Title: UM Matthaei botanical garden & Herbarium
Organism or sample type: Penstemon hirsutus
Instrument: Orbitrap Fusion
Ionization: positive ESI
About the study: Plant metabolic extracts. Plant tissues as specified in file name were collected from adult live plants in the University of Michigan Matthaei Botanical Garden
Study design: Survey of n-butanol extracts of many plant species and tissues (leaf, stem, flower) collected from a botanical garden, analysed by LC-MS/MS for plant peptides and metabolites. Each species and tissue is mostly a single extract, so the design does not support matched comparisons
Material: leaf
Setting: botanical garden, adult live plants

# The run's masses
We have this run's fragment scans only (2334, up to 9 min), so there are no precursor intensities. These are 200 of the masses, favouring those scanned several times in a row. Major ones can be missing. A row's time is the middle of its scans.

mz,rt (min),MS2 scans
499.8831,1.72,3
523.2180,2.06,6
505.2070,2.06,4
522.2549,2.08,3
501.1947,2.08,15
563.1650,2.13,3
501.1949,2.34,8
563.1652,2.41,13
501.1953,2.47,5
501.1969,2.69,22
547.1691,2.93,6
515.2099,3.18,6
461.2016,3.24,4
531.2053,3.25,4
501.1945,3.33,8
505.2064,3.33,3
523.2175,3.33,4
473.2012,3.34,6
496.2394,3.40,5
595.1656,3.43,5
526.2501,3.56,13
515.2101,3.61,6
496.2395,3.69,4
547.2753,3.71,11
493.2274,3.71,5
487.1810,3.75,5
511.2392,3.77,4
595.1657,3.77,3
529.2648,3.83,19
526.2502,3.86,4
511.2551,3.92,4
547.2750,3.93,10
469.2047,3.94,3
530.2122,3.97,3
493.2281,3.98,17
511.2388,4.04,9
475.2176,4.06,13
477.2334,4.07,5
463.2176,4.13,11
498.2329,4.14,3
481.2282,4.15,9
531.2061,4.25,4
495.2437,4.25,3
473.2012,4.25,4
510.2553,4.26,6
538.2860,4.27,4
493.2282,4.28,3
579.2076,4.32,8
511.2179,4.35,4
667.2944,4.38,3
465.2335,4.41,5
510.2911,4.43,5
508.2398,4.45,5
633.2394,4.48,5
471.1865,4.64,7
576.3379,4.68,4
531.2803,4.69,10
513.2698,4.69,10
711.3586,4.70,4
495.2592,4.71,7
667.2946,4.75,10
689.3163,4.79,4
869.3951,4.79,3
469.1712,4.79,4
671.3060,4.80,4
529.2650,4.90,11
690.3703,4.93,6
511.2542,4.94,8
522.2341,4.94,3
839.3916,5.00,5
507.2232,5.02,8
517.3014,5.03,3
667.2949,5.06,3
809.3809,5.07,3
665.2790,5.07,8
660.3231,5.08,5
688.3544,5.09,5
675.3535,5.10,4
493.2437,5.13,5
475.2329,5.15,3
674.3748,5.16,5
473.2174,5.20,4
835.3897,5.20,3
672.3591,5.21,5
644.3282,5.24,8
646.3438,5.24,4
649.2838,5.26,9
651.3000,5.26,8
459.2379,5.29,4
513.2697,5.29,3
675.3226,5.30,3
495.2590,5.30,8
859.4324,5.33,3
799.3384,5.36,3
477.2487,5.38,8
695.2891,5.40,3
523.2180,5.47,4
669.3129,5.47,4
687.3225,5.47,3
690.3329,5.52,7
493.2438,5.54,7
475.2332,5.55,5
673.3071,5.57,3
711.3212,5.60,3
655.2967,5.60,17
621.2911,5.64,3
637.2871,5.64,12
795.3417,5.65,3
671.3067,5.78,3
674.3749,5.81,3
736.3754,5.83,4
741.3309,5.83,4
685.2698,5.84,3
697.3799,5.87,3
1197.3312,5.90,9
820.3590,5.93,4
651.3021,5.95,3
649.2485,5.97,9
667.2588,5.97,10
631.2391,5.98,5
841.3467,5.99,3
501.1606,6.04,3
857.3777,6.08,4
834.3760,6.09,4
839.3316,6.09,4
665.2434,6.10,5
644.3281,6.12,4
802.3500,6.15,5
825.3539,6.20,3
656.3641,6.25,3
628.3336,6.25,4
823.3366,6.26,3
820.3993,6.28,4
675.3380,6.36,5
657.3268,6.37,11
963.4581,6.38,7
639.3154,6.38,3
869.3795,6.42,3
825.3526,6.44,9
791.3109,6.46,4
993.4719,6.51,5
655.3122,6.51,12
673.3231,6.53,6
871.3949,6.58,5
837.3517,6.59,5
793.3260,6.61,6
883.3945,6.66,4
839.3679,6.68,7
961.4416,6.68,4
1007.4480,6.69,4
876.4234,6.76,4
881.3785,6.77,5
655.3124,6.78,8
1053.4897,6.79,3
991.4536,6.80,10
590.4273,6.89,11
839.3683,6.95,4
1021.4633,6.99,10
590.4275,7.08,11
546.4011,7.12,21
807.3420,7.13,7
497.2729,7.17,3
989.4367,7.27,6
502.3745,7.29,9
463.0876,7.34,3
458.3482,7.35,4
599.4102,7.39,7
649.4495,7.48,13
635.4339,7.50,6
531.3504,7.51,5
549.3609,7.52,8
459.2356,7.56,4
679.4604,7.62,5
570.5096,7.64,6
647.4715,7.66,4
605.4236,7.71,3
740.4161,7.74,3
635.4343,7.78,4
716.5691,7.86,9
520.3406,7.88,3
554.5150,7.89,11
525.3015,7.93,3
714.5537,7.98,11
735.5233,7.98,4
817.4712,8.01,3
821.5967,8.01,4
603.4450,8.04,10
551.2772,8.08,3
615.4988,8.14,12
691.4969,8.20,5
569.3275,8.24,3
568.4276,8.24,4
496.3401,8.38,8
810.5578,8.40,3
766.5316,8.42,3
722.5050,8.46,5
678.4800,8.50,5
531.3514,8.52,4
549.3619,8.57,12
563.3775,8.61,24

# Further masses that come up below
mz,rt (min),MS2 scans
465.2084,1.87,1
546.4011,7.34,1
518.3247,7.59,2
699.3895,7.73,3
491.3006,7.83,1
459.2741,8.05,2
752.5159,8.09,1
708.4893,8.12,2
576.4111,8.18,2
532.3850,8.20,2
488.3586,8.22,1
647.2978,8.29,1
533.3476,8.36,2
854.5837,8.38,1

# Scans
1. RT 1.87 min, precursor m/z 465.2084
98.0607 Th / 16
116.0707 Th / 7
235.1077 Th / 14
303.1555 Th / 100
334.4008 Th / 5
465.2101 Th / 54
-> [M+H]+ of C19H32N2O11; a weak lead is COC1=C(NC(CCC(N)=O)COC2OC(CO)C(O)C(O)C2O)CC(O)(CO)CC1=O or something close to it. Estimated probability 0.51.
Ranked candidates for C19H32N2O11 [M+H]+: COC1=C(NC(CCC(N)=O)COC2OC(CO)C(O)C(O)C2O)CC(O)(CO)CC1=O, p=0.38; COC1=C(NC(CCC(N)=O)COC2C(CO)OC(O)C(O)C2O)CC(O)(CO)CC1=O, p=0.18; COC1=C(NC(CO)CCC(N)=O)CC(CO)(OC2C(CO)OC(O)C(O)C2O)CC1=O, p=0.03; none of these, p=0.41
Fragment ions: m/z 465.2101 C19H33N2O11+ precursor; m/z 303.1555 C13H23N2O6+; m/z 235.1077 C12H15N2O3+; m/z 116.0707 C5H10NO2+; m/z 98.0607 C5H8NO+

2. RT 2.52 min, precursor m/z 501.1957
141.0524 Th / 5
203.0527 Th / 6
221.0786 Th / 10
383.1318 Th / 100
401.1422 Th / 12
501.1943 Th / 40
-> [M+Na]+ of C21H34O12; a weak lead is Kanokoside B, CC(C)CC(=O)OC1OC=C(COC2OC(CO)C(O)C(O)C2O)C2CC(O)C(O)(CO)C12 or something close to it. Estimated probability 0.66. Likely class: Prenol lipids.
Fragment ions: m/z 501.1943 C21H34NaO12+ precursor; m/z 401.1422 C16H26NaO10+; m/z 383.1318 C16H24NaO9+; m/z 221.0786 C10H14NaO4+; m/z 203.0527 C6H12NaO6+; m/z 141.0524 C5H10NaO3+

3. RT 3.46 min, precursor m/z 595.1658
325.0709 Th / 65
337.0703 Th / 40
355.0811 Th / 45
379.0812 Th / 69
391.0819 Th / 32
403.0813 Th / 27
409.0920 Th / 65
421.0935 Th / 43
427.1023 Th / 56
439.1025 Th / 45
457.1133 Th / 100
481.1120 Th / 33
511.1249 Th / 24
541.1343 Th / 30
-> Vicenin 2, C27H30O15, [M+H]+, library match (level 2). SMILES O=c1cc(-c2ccc(O)cc2)oc2c(C3OC(CO)C(O)C(O)C3O)c(O)c(C3OC(CO)C(O)C(O)C3O)c(O)c12 Regioisomers cannot be ruled out by MS2. (Phenylpropanoids and polyketides > Flavonoids).
Fragment ions: m/z 541.1343 C27H25O12+ (loss of 3 H2O); m/z 511.1249 C26H23O11+; m/z 481.1120 C25H21O10+; m/z 457.1133 C23H21O10+; m/z 427.1023 C22H19O9+; m/z 355.0811 C19H15O7+; m/z 337.0703 C19H13O6+; m/z 325.0709 C18H13O6+

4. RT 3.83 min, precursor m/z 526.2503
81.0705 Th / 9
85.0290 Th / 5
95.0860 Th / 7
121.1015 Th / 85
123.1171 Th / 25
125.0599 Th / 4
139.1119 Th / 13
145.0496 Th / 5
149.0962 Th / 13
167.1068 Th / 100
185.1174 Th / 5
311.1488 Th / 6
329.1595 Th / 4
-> [M+NH4]+ of C22H36O13; a weak lead is CC(=CCOC1OC(CO)C(O)C(O)C1O)CCC=C(C)C(=O)OC1OC(CO)C(O)C(O)C1O or something close to it. Estimated probability 0.51.
Ranked candidates for C22H36O13 [M+NH4]+: CC(=CCOC1OC(CO)C(O)C(O)C1O)CCC=C(C)C(=O)OC1OC(CO)C(O)C(O)C1O, p=0.20; 6-O-Oleuropeoylsucrose, CC(C)(O)C1CC=C(C(=O)OCC2OC(OC3(CO)OC(CO)C(O)C3O)C(O)C(O)C2O)CC1, p=0.03; none of these, p=0.77
Fragment ions: m/z 329.1595 C16H25O7+; m/z 185.1174 C10H17O3+; m/z 145.0496 C6H9O4+; m/z 139.1119 C9H15O+; m/z 125.0599 C7H9O2+; m/z 123.1171 C9H15+; m/z 95.0860 C7H11+; m/z 85.0290 C4H5O2+; m/z 81.0705 C6H9+

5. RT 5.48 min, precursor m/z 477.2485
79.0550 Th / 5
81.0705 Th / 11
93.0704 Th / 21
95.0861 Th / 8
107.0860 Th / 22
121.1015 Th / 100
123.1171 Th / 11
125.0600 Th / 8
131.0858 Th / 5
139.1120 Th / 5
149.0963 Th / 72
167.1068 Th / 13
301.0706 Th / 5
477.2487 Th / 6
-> [M+H-2H2O]+ of C26H40O10; a weak lead is Cuniloside, CC(C)(O)C1CC=C(C(=O)OCC2OC(OC(=O)C3=CCC(C(C)(C)O)CC3)C(O)C(O)C2O)CC1 or something close to it. Estimated probability 0.59.
Fragment ions: m/z 477.2487 C26H37O8+ precursor; m/z 139.1120 C9H15O+; m/z 131.0858 C10H11+; m/z 125.0600 C7H9O2+; m/z 123.1171 C9H15+; m/z 107.0860 C8H11+; m/z 95.0861 C7H11+; m/z 93.0704 C7H9+; m/z 81.0705 C6H9+; m/z 79.0550 C6H7+

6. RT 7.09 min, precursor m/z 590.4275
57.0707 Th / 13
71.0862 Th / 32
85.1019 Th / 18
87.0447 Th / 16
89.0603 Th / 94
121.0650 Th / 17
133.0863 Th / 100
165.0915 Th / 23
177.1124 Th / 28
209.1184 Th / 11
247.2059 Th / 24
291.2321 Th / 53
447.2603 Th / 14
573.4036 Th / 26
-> [M+NH4]+ of C31H56O9; a weak lead is CCCCCCCCCc1ccc(OCCOCCOCCOCCOCCOCCOCCOCCO)cc1 or something close to it. Estimated probability 0.53. Likely class: Phenol ethers.
Ranked candidates for C31H56O9 [M+NH4]+: CCCCCCCCCc1ccc(OCCOCCOCCOCCOCCOCCOCCOCCO)cc1, p=0.42; CCCCCCC(C)(C)c1ccc(OCCOCCOCCOCCOCCOCCOCCOCCO)cc1, p=0.07; CCC(C)CCC(CC)c1ccc(OCCOCCOCCOCCOCCOCCOCCOCCO)cc1, p=0.03; none of these, p=0.48
Fragment ions: m/z 447.2603 C22H39O9+; m/z 291.2321 C19H31O2+; m/z 247.2059 C17H27O+; m/z 209.1184 C12H17O3+; m/z 121.0650 C8H9O+; m/z 87.0447 C4H7O2+; m/z 85.1019 C6H13+; m/z 71.0862 C5H11+; m/z 57.0707 C4H9+

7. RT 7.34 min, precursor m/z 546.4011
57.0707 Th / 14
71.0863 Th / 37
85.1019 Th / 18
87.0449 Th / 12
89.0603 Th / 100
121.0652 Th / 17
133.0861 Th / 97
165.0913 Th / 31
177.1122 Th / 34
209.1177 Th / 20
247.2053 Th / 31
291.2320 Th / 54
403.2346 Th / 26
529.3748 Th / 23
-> [M+NH4]+ of C29H52O8; a weak lead is CCCCCCCCCc1ccc(OCCOCCOCCOCCOCCOCCOCCO)cc1 or something close to it. Estimated probability 0.52. Likely class: Benzene and substituted derivatives.
Ranked candidates for C29H52O8 [M+NH4]+: CCCCCCCCCc1ccc(OCCOCCOCCOCCOCCOCCOCCO)cc1, p=0.22; CCCCCCC(C)(C)c1ccc(OCCOCCOCCOCCOCCOCCOCCO)cc1, p=0.18; none of these, p=0.60
Fragment ions: m/z 529.3748 C29H53O8+ (loss of NH3); m/z 403.2346 C20H35O8+; m/z 291.2320 C19H31O2+; m/z 247.2053 C17H27O+; m/z 209.1177 C12H17O3+; m/z 121.0652 C8H9O+; m/z 87.0449 C4H7O2+; m/z 85.1019 C6H13+; m/z 71.0863 C5H11+; m/z 57.0707 C4H9+

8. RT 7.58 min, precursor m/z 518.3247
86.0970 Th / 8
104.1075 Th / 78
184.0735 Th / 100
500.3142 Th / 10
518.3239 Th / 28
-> Level 3: LPC 18:3 | C26H48NO7P | [M+H]+.
Fragment ions: m/z 518.3239 C26H49NO7P+ precursor; m/z 500.3142 C26H47NO6P+ (loss of H2O); m/z 184.0735 C5H15NO4P+; m/z 104.1075 C5H14NO+; m/z 86.0970 C5H12N+

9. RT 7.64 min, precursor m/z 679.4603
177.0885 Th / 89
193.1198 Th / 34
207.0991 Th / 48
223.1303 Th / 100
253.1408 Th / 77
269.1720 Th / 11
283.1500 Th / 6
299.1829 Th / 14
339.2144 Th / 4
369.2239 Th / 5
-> [M+Na]+ of C33H68O12, probably PPG (11), CC(O)COC(C)COC(C)COC(C)COC(C)COC(C)COC(C)COC(C)COC(C)COC(C)COC(C)CO. Estimated probability 0.83. Likely class: Organooxygen compounds. This ion alone may not settle the call.
Fragment ions: m/z 299.1829 C14H28NaO5+; m/z 269.1720 C13H26NaO4+

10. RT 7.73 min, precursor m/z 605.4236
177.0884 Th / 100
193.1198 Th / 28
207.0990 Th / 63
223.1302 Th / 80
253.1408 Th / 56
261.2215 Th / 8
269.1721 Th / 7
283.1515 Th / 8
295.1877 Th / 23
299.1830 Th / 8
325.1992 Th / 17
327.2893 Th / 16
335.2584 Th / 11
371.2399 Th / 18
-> [M+Na]+ of C30H62O10; a weak lead is Polidocanol, CCCCCCCCCCCCOCCOCCOCCOCCOCCOCCOCCOCCOCCO or something close to it. This ion alone may not settle the call. Estimated probability 0.64.
Fragment ions: m/z 371.2399 C18H36NaO6+; m/z 327.2893 C20H39O3+; m/z 299.1830 C14H28NaO5+; m/z 269.1721 C13H26NaO4+; m/z 261.2215 C18H29O+

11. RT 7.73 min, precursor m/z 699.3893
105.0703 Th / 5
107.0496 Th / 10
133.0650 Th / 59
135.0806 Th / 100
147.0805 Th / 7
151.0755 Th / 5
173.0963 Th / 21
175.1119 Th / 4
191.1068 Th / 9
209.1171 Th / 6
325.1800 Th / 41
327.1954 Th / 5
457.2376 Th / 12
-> [M+H]+ of C43H54O8; a weak lead is CCCCOCC(O)COc1ccc(C(C)(C)c2ccc(OCC(O)COc3ccc(C(C)(C)c4ccc(OCC5CO5)cc4)cc3)cc2)cc1 or something close to it. Estimated probability 0.52. Likely class: Benzene and substituted derivatives.
Ranked candidates for C43H54O8 [M+H]+: CCCCOCC(O)COc1ccc(C(C)(C)c2ccc(OCC(O)COc3ccc(C(C)(C)c4ccc(OCC5CO5)cc4)cc3)cc2)cc1, p=0.40; CC(C)COCC(O)COc1ccc(C(C)(C)c2ccc(OCC(O)COc3ccc(C(C)(C)c4ccc(OCC5CO5)cc4)cc3)cc2)cc1, p=0.12; none of these, p=0.48
Fragment ions: m/z 457.2376 C30H33O4+; m/z 327.1954 C21H27O3+; m/z 325.1800 C21H25O3+; m/z 209.1171 C12H17O3+; m/z 191.1068 C12H15O2+; m/z 175.1119 C12H15O+; m/z 173.0963 C12H13O+; m/z 151.0755 C9H11O2+; m/z 133.0650 C9H9O+; m/z 107.0496 C7H7O+; m/z 105.0703 C8H9+

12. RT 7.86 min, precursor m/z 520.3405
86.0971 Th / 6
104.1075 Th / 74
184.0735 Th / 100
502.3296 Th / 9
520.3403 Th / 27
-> Level 3: LPC 18:2 | C26H50NO7P | [M+H]+.
Fragment ions: m/z 520.3403 C26H51NO7P+ precursor; m/z 502.3296 C26H49NO6P+ (loss of H2O); m/z 184.0735 C5H15NO4P+; m/z 104.1075 C5H14NO+; m/z 86.0971 C5H12N+

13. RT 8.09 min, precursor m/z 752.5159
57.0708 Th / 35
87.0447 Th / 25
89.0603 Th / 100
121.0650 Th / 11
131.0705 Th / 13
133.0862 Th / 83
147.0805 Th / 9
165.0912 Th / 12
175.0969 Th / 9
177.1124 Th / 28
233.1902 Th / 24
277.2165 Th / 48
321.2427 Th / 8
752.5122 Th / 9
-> [M+NH4]+ of C38H70O13, probably CC(C)(C)CC(C)(C)c1ccc(OCCOCCOCCOCCOCCOCCOCCOCCOCCOCCOCCOCCO)cc1. Estimated probability 0.74. Likely class: Benzene and substituted derivatives.
Ranked candidates for C38H70O13 [M+NH4]+: CC(C)(C)CC(C)(C)c1ccc(OCCOCCOCCOCCOCCOCCOCCOCCOCCOCCOCCOCCO)cc1, p=0.74; CCCCCCCCc1ccc(OCCOCCOCCOCCOCCOCCOCCOCCOCCOCCOCCOCCO)cc1, p=0.04; none of these, p=0.22
Fragment ions: m/z 752.5122 C38H74NO13+ precursor; m/z 321.2427 C20H33O3+ from *CCOCCOCCOc1ccc(C(C)(C)CC(C)(C)C)cc1; m/z 277.2165 C18H29O2+ from *CCOCCOc1ccc(C(C)(C)CC(C)(C)C)cc1; m/z 233.1902 C16H25O+ from *CCOc1ccc(C(C)(C)CC(C)(C)C)cc1; m/z 177.1124 C8H17O4+ from *CCOCCOCCOCCO; m/z 175.0969 C8H15O4+; m/z 133.0862 C6H13O3+ from *CCOCCOCCO; m/z 131.0705 C6H11O3+; m/z 121.0650 C8H9O+; m/z 89.0603 C4H9O2+ from *CCOCCO; m/z 87.0447 C4H7O2+; m/z 57.0708 C4H9+ from *C(C)(C)C

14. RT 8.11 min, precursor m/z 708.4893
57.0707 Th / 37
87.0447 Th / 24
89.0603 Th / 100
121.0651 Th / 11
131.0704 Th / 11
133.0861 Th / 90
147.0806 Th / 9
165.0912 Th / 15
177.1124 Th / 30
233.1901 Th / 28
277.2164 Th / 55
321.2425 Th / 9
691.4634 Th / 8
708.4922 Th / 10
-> [M+NH4]+ of C36H66O12; best candidate, uncertain: Octoxynol-11, CC(C)(C)CC(C)(C)c1ccc(OCCOCCOCCOCCOCCOCCOCCOCCOCCOCCOCCO)cc1. Estimated probability 0.57.
Ranked candidates for C36H66O12 [M+NH4]+: Octoxynol-11, CC(C)(C)CC(C)(C)c1ccc(OCCOCCOCCOCCOCCOCCOCCOCCOCCOCCOCCO)cc1, p=0.57; CCCCCCCCc1ccc(OCCOCCOCCOCCOCCOCCOCCOCCOCCOCCOCCO)cc1, p=0.08; none of these, p=0.35
Fragment ions: m/z 708.4922 C36H70NO12+ precursor; m/z 691.4634 C36H67O12+ (loss of NH3); m/z 321.2425 C20H33O3+; m/z 277.2164 C18H29O2+; m/z 233.1901 C16H25O+; m/z 177.1124 C8H17O4+; m/z 133.0861 C6H13O3+; m/z 131.0704 C6H11O3+; m/z 121.0651 C8H9O+; m/z 89.0603 C4H9O2+; m/z 87.0447 C4H7O2+; m/z 57.0707 C4H9+

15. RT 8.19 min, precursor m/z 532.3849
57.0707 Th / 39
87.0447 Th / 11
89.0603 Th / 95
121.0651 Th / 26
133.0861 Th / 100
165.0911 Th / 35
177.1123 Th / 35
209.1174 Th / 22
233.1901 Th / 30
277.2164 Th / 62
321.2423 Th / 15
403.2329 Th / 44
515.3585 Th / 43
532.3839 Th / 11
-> [M+NH4]+ of C28H50O8, probably CC(C)(C)CC(C)(C)c1ccc(OCCOCCOCCOCCOCCOCCOCCO)cc1. Estimated probability 0.79. Likely class: Benzene and substituted derivatives.
Ranked candidates for C28H50O8 [M+NH4]+: CC(C)(C)CC(C)(C)c1ccc(OCCOCCOCCOCCOCCOCCOCCO)cc1, p=0.79; none of these, p=0.21
Fragment ions: m/z 532.3839 C28H54NO8+ precursor; m/z 515.3585 C28H51O8+ (loss of NH3); m/z 403.2329 C20H35O8+ from *c1ccc(OCCOCCOCCOCCOCCOCCOCCO)cc1; m/z 277.2164 C18H29O2+ from *CCOCCOc1ccc(C(C)(C)CC(C)(C)C)cc1; m/z 233.1901 C16H25O+ from *CCOc1ccc(C(C)(C)CC(C)(C)C)cc1; m/z 209.1174 C12H17O3+; m/z 121.0651 C8H9O+; m/z 87.0447 C4H7O2+; m/z 57.0707 C4H9+ from *C(C)(C)C

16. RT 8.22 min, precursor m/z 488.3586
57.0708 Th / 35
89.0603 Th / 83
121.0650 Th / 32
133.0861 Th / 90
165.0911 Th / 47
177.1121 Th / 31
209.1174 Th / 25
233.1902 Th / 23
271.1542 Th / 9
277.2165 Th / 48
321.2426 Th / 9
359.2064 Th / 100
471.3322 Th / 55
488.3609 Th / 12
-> [M+NH4]+ of C26H46O7, probably CC(C)(C)CC(C)(C)c1ccc(OCCOCCOCCOCCOCCOCCO)cc1. Estimated probability 0.78. Likely class: Benzene and substituted derivatives.
Ranked candidates for C26H46O7 [M+NH4]+: CC(C)(C)CC(C)(C)c1ccc(OCCOCCOCCOCCOCCOCCO)cc1, p=0.78; none of these, p=0.22
Fragment ions: m/z 488.3609 C26H50NO7+ precursor; m/z 471.3322 C26H47O7+ (loss of NH3); m/z 359.2064 C18H31O7+ from *c1ccc(OCCOCCOCCOCCOCCOCCO)cc1; m/z 271.1542 C14H23O5+; m/z 233.1902 C16H25O+ from *CCOc1ccc(C(C)(C)CC(C)(C)C)cc1; m/z 209.1174 C12H17O3+; m/z 121.0650 C8H9O+; m/z 57.0708 C4H9+ from *C(C)(C)C

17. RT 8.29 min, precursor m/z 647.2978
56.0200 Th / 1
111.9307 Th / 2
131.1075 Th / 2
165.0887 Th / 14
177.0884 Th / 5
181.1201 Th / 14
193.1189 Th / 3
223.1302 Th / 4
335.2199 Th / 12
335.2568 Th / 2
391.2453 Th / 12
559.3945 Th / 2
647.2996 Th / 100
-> [M+Na]+ of C39H44O7; best candidate, uncertain: CC(C)(c1ccc(OCC(O)COc2ccc(C(C)(C)c3ccc(OCC4CO4)cc3)cc2)cc1)c1ccc(OCC2CO2)cc1. Estimated probability 0.64. Likely class: Benzene and substituted derivatives. This ion alone may not settle the call.
Fragment ions: m/z 647.2996 C39H44NaO7+ precursor; m/z 335.2199 C18H32NaO4+; m/z 223.1302 C11H20NaO3+; m/z 181.1201 C9H18NaO2+; m/z 177.0884 C9H14NaO2+; m/z 131.1075 C7H15O2+

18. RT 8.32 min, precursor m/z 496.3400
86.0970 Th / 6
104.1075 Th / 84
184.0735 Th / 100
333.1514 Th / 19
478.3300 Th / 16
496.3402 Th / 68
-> Level 3: LPC 16:0 | C24H50NO7P | [M+H]+.
Fragment ions: m/z 496.3402 C24H51NO7P+ precursor; m/z 478.3300 C24H49NO6P+ (loss of H2O); m/z 184.0735 C5H15NO4P+; m/z 104.1075 C5H14NO+; m/z 86.0970 C5H12N+

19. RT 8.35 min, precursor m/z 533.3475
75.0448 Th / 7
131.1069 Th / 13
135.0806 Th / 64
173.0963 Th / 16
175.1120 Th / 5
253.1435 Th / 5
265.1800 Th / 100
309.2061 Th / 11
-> [M+H]+ of C31H48O7, probably CCCCOCCOCC(O)COc1ccc(C(C)(C)c2ccc(OCC(O)COCCCC)cc2)cc1. Estimated probability 0.74. Likely class: Benzene and substituted derivatives.
Ranked candidates for C31H48O7 [M+H]+: CCCCOCCOCC(O)COc1ccc(C(C)(C)c2ccc(OCC(O)COCCCC)cc2)cc1, p=0.74; none of these, p=0.26
Fragment ions: m/z 309.2061 C18H29O4+ from *C(C)(C)c1ccc(OCC(O)COCCOCCCC)cc1; m/z 265.1800 C16H25O3+ from *C(C)(C)c1ccc(OCC(O)COCCCC)cc1; m/z 253.1435 C14H21O4+; m/z 175.1120 C12H15O+; m/z 173.0963 C12H13O+; m/z 131.1069 C7H15O2+; m/z 75.0448 C3H7O2+

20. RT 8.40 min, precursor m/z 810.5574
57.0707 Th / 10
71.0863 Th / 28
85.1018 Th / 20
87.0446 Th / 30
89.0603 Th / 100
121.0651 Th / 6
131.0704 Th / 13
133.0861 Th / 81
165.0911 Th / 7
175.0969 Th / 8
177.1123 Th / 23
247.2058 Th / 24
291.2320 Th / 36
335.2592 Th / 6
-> [M+NH4]+ of C41H76O14; a weak lead is CCCCCCCCCc1ccc(OCCOCCOCCOCCOCCOCCOCCOCCOCCOCCOCCOCCOCCO)cc1 or something close to it. Estimated probability 0.52.
Ranked candidates for C41H76O14 [M+NH4]+: CCCCCCCCCc1ccc(OCCOCCOCCOCCOCCOCCOCCOCCOCCOCCOCCOCCOCCO)cc1, p=0.23; CCCCCCC(C)(C)c1ccc(OCCOCCOCCOCCOCCOCCOCCOCCOCCOCCOCCOCCOCCO)cc1, p=0.05; CCC(C)CCC(CC)c1ccc(OCCOCCOCCOCCOCCOCCOCCOCCOCCOCCOCCOCCOCCO)cc1, p=0.05; CCCCCC(C)(CC)c1ccc(OCCOCCOCCOCCOCCOCCOCCOCCOCCOCCOCCOCCOCCO)cc1, p=0.03; none of these, p=0.64
Fragment ions: m/z 335.2592 C21H35O3+; m/z 291.2320 C19H31O2+; m/z 247.2058 C17H27O+; m/z 177.1123 C8H17O4+; m/z 175.0969 C8H15O4+; m/z 133.0861 C6H13O3+; m/z 131.0704 C6H11O3+; m/z 121.0651 C8H9O+; m/z 89.0603 C4H9O2+; m/z 87.0446 C4H7O2+; m/z 85.1018 C6H13+; m/z 71.0863 C5H11+; m/z 57.0707 C4H9+

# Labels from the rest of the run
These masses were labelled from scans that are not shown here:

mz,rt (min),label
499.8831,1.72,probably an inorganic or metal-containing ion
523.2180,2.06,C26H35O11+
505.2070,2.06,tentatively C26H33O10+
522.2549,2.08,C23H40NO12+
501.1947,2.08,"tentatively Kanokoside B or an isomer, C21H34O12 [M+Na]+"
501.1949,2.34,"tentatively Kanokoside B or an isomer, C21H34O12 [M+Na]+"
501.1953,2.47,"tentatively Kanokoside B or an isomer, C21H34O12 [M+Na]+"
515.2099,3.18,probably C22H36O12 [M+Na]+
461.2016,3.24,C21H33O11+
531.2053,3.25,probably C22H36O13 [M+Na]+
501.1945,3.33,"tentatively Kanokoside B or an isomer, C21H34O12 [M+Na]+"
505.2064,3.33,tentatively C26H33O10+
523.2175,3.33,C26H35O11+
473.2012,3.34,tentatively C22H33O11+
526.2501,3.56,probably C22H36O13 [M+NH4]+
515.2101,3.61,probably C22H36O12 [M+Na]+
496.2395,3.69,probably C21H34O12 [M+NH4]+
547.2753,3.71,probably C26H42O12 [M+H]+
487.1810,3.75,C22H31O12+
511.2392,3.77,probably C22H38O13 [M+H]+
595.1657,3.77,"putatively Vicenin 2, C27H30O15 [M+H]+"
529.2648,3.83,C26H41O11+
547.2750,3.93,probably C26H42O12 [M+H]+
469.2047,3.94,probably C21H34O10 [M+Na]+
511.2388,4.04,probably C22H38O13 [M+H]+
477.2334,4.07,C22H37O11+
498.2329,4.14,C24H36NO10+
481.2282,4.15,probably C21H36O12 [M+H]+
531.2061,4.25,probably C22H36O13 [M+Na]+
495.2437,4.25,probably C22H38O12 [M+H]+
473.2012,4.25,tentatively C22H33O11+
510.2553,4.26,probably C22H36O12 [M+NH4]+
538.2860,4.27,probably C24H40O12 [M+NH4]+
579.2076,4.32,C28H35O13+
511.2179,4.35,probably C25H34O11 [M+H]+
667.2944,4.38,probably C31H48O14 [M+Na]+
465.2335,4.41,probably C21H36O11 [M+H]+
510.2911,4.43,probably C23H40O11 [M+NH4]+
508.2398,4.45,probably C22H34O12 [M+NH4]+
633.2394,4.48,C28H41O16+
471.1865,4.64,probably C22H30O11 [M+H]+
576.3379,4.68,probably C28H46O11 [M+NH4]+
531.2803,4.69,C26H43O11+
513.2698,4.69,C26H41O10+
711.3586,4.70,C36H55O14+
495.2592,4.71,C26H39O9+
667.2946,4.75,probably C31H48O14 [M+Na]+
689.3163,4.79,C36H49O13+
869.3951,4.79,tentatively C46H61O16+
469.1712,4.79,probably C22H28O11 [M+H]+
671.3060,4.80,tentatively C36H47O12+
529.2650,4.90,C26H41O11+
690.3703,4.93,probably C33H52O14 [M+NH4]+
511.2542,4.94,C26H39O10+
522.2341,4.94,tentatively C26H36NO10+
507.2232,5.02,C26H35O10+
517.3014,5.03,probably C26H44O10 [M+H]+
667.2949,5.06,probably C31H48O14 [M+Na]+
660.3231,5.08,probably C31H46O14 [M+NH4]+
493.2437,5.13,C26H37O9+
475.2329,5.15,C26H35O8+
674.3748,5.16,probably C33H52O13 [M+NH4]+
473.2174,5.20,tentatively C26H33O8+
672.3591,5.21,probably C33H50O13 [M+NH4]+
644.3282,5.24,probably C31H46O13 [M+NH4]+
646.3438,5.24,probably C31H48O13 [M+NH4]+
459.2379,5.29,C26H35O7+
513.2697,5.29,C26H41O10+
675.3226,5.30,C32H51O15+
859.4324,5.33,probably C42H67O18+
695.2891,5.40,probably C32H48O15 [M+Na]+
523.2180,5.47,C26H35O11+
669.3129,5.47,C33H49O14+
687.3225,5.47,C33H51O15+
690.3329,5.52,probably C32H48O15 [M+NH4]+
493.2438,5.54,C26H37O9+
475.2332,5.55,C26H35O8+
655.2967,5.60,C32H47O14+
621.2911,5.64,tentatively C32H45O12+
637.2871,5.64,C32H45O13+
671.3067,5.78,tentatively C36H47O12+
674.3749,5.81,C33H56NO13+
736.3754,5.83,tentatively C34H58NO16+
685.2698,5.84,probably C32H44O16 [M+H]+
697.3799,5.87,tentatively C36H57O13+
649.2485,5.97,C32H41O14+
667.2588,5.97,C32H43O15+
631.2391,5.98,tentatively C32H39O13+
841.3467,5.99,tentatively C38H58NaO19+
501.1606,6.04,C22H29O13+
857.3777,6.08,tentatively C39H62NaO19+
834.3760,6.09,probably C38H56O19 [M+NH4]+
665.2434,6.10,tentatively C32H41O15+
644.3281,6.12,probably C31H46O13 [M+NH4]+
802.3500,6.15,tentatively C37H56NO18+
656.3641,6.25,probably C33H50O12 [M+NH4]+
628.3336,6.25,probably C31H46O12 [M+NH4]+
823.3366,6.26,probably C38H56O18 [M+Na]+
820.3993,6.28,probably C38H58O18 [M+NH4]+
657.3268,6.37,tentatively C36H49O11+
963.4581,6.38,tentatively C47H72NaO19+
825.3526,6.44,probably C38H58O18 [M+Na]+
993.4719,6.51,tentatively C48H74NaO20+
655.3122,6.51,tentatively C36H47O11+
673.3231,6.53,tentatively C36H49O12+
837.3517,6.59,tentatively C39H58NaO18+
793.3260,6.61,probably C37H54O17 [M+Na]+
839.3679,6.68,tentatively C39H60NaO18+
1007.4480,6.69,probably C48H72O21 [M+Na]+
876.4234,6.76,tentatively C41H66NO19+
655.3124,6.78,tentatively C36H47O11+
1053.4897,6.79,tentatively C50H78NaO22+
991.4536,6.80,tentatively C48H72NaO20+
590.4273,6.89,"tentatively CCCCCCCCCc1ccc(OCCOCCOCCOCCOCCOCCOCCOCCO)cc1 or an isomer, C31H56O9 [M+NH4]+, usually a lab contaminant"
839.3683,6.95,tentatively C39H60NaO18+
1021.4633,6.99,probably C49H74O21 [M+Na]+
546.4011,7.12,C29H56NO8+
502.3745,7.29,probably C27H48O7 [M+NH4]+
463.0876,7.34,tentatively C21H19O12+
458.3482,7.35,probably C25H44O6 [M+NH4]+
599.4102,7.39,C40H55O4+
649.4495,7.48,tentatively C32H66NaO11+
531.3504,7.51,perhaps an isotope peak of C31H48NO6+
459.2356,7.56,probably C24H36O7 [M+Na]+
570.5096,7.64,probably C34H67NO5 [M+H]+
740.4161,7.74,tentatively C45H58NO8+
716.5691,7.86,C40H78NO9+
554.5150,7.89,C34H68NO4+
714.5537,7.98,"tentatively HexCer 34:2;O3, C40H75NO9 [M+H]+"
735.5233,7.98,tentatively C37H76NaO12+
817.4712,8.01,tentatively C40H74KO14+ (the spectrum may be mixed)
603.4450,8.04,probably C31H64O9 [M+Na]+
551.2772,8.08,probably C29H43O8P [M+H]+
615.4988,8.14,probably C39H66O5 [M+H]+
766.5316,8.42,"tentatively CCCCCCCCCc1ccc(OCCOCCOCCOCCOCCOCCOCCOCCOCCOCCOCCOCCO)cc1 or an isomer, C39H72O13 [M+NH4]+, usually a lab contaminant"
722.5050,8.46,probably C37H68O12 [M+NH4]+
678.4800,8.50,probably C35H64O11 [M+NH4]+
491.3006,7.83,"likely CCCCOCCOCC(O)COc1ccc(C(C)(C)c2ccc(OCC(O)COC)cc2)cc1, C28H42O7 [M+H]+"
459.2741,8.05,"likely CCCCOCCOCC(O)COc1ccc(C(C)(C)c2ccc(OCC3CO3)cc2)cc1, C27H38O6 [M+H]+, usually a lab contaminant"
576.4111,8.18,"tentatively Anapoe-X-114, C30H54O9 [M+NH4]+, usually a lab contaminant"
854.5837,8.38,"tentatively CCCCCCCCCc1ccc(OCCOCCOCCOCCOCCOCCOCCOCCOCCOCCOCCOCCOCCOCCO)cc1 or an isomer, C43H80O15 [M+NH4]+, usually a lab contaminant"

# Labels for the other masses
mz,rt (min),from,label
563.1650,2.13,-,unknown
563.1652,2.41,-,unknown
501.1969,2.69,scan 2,"tentatively Kanokoside B or an isomer, C21H34O12 [M+Na]+"
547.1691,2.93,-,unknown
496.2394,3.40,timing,probably [M+NH4]+ of the molecule that gives 501.1945 (tentatively Kanokoside B or an isomer)
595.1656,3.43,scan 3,"putatively Vicenin 2, C27H30O15 [M+H]+"
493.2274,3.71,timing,probably [M+H-H2O]+ of the molecule that gives 511.2392 (C22H38O13)
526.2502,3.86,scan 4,"tentatively CC(=CCOC1OC(CO)C(O)C(O)C1O)CCC=C(C)C(=O)OC1OC(CO)C(O)C(O)C1O or an isomer, C22H36O13 [M+NH4]+"
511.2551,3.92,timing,probably [M+H-2H2O]+ of the molecule that gives 547.2750 (C26H42O12)
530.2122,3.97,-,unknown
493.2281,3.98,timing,probably [M+H-H2O]+ of the molecule that gives 511.2388 (C22H38O13)
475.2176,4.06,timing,probably [M+H-2H2O]+ of the molecule that gives 511.2388 (C22H38O13)
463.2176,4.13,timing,probably [M+H-H2O]+ of the molecule that gives 481.2282 (C21H36O12)
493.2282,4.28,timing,probably [M+H]+ of the molecule that gives 510.2553 (C22H36O12)
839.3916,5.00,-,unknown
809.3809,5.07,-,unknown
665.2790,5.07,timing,probably [M+Na]+ of the molecule that gives 660.3231 (C31H46O14)
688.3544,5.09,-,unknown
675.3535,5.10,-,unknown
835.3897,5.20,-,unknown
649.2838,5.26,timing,probably [M+Na]+ of the molecule that gives 644.3282 (C31H46O13)
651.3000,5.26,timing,probably [M+Na]+ of the molecule that gives 646.3438 (C31H48O13)
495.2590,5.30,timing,probably [M+H-H2O]+ of the molecule that gives 477.2487 (tentatively Cuniloside or an isomer)
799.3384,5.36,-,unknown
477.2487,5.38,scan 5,"tentatively Cuniloside or an isomer, C26H40O10 [M+H-2H2O]+"
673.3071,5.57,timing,probably [M+H]+ of the molecule that gives 690.3329 (C32H48O15)
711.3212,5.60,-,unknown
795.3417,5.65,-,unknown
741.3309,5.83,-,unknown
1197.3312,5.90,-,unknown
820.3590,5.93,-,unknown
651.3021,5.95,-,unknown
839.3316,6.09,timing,probably [M+Na]+ of the molecule that gives 834.3760 (C38H56O19)
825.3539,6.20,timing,probably [M+Na]+ of the molecule that gives 820.3993 (C38H58O18)
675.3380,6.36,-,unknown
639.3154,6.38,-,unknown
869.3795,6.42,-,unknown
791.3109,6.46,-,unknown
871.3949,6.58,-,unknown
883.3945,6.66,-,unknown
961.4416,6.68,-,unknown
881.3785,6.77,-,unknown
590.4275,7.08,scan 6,"tentatively CCCCCCCCCc1ccc(OCCOCCOCCOCCOCCOCCOCCOCCO)cc1 or an isomer, C31H56O9 [M+NH4]+, usually a lab contaminant"
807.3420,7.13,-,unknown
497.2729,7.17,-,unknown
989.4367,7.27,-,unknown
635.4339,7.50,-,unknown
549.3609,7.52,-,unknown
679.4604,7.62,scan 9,"likely PPG (11), C33H68O12 [M+Na]+, usually a lab contaminant"
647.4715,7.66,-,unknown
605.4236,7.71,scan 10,"tentatively Polidocanol or an isomer, C30H62O10 [M+Na]+, usually a lab contaminant"
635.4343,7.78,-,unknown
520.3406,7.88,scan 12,"LPC 18:2, C26H50NO7P [M+H]+"
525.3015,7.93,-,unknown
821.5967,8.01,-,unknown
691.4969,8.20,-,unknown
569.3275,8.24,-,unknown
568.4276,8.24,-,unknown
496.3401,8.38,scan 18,"LPC 16:0, C24H50NO7P [M+H]+"
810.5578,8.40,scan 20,"tentatively CCCCCCCCCc1ccc(OCCOCCOCCOCCOCCOCCOCCOCCOCCOCCOCCOCCOCCO)cc1 or an isomer, C41H76O14 [M+NH4]+, usually a lab contaminant"
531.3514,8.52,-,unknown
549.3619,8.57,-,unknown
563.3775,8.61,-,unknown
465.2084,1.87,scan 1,"tentatively COC1=C(NC(CCC(N)=O)COC2OC(CO)C(O)C(O)C2O)CC(O)(CO)CC1=O or an isomer, C19H32N2O11 [M+H]+"
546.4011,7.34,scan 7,"tentatively CCCCCCCCCc1ccc(OCCOCCOCCOCCOCCOCCOCCO)cc1 or an isomer, C29H52O8 [M+NH4]+, usually a lab contaminant"
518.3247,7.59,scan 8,"LPC 18:3, C26H48NO7P [M+H]+"
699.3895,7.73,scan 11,"tentatively CCCCOCC(O)COc1ccc(C(C)(C)c2ccc(OCC(O)COc3ccc(C(C)(C)c4ccc(OCC5CO5)cc4)cc3)cc2)cc1 or an isomer, C43H54O8 [M+H]+"
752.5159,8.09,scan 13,"likely CC(C)(C)CC(C)(C)c1ccc(OCCOCCOCCOCCOCCOCCOCCOCCOCCOCCOCCOCCO)cc1, C38H70O13 [M+NH4]+, usually a lab contaminant"
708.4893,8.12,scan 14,"tentatively Octoxynol-11, C36H66O12 [M+NH4]+, usually a lab contaminant"
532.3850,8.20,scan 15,"likely CC(C)(C)CC(C)(C)c1ccc(OCCOCCOCCOCCOCCOCCOCCO)cc1, C28H50O8 [M+NH4]+, usually a lab contaminant"
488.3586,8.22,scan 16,"likely CC(C)(C)CC(C)(C)c1ccc(OCCOCCOCCOCCOCCOCCO)cc1, C26H46O7 [M+NH4]+, usually a lab contaminant"
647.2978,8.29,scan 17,"tentatively CC(C)(c1ccc(OCC(O)COc2ccc(C(C)(C)c3ccc(OCC4CO4)cc3)cc2)cc1)c1ccc(OCC2CO2)cc1, C39H44O7 [M+Na]+, usually a lab contaminant"
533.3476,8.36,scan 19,"likely CCCCOCCOCC(O)COc1ccc(C(C)(C)c2ccc(OCC(O)COCCCC)cc2)cc1, C31H48O7 [M+H]+, usually a lab contaminant"

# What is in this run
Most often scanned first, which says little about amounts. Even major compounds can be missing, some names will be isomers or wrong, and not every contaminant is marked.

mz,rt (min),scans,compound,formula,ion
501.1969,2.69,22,tentatively Kanokoside B or an isomer,C21H34O12,[M+Na]+
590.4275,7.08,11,"tentatively CCCCCCCCCc1ccc(OCCOCCOCCOCCOCCOCCOCCOCCO)cc1 or an isomer, usually a lab contaminant",C31H56O9,[M+NH4]+
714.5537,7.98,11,tentatively HexCer 34:2;O3,C40H75NO9,[M+H]+
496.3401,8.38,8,LPC 16:0,C24H50NO7P,[M+H]+
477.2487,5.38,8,tentatively Cuniloside or an isomer,C26H40O10,[M+H-2H2O]+
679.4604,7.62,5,"likely PPG (11), usually a lab contaminant",C33H68O12,[M+Na]+
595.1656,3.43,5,putatively Vicenin 2,C27H30O15,[M+H]+
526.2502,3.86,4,tentatively CC(=CCOC1OC(CO)C(O)C(O)C1O)CCC=C(C)C(=O)OC1OC(CO)C(O)C(O)C1O or an isomer,C22H36O13,[M+NH4]+
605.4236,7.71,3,"tentatively Polidocanol or an isomer, usually a lab contaminant",C30H62O10,[M+Na]+
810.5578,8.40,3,"tentatively CCCCCCCCCc1ccc(OCCOCCOCCOCCOCCOCCOCCOCCOCCOCCOCCOCCOCCO)cc1 or an isomer, usually a lab contaminant",C41H76O14,[M+NH4]+
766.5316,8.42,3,"tentatively CCCCCCCCCc1ccc(OCCOCCOCCOCCOCCOCCOCCOCCOCCOCCOCCOCCO)cc1 or an isomer, usually a lab contaminant",C39H72O13,[M+NH4]+
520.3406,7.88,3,LPC 18:2,C26H50NO7P,[M+H]+
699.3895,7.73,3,tentatively CCCCOCC(O)COc1ccc(C(C)(C)c2ccc(OCC(O)COc3ccc(C(C)(C)c4ccc(OCC5CO5)cc4)cc3)cc2)cc1 or an isomer,C43H54O8,[M+H]+
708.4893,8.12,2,"tentatively Octoxynol-11, usually a lab contaminant",C36H66O12,[M+NH4]+
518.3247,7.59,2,LPC 18:3,C26H48NO7P,[M+H]+
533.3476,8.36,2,"likely CCCCOCCOCC(O)COc1ccc(C(C)(C)c2ccc(OCC(O)COCCCC)cc2)cc1, usually a lab contaminant",C31H48O7,[M+H]+
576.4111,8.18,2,"tentatively Anapoe-X-114, usually a lab contaminant",C30H54O9,[M+NH4]+
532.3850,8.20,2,"likely CC(C)(C)CC(C)(C)c1ccc(OCCOCCOCCOCCOCCOCCOCCO)cc1, usually a lab contaminant",C28H50O8,[M+NH4]+
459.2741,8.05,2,"likely CCCCOCCOCC(O)COc1ccc(C(C)(C)c2ccc(OCC3CO3)cc2)cc1, usually a lab contaminant",C27H38O6,[M+H]+
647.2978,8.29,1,"tentatively CC(C)(c1ccc(OCC(O)COc2ccc(C(C)(C)c3ccc(OCC4CO4)cc3)cc2)cc1)c1ccc(OCC2CO2)cc1, usually a lab contaminant",C39H44O7,[M+Na]+
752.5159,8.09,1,"likely CC(C)(C)CC(C)(C)c1ccc(OCCOCCOCCOCCOCCOCCOCCOCCOCCOCCOCCOCCO)cc1, usually a lab contaminant",C38H70O13,[M+NH4]+
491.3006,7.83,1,likely CCCCOCCOCC(O)COc1ccc(C(C)(C)c2ccc(OCC(O)COC)cc2)cc1,C28H42O7,[M+H]+
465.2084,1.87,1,tentatively COC1=C(NC(CCC(N)=O)COC2OC(CO)C(O)C(O)C2O)CC(O)(CO)CC1=O or an isomer,C19H32N2O11,[M+H]+
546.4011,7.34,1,"tentatively CCCCCCCCCc1ccc(OCCOCCOCCOCCOCCOCCOCCO)cc1 or an isomer, usually a lab contaminant",C29H52O8,[M+NH4]+
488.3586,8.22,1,"likely CC(C)(C)CC(C)(C)c1ccc(OCCOCCOCCOCCOCCOCCO)cc1, usually a lab contaminant",C26H46O7,[M+NH4]+
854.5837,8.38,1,"tentatively CCCCCCCCCc1ccc(OCCOCCOCCOCCOCCOCCOCCOCCOCCOCCOCCOCCOCCOCCO)cc1 or an isomer, usually a lab contaminant",C43H80O15,[M+NH4]+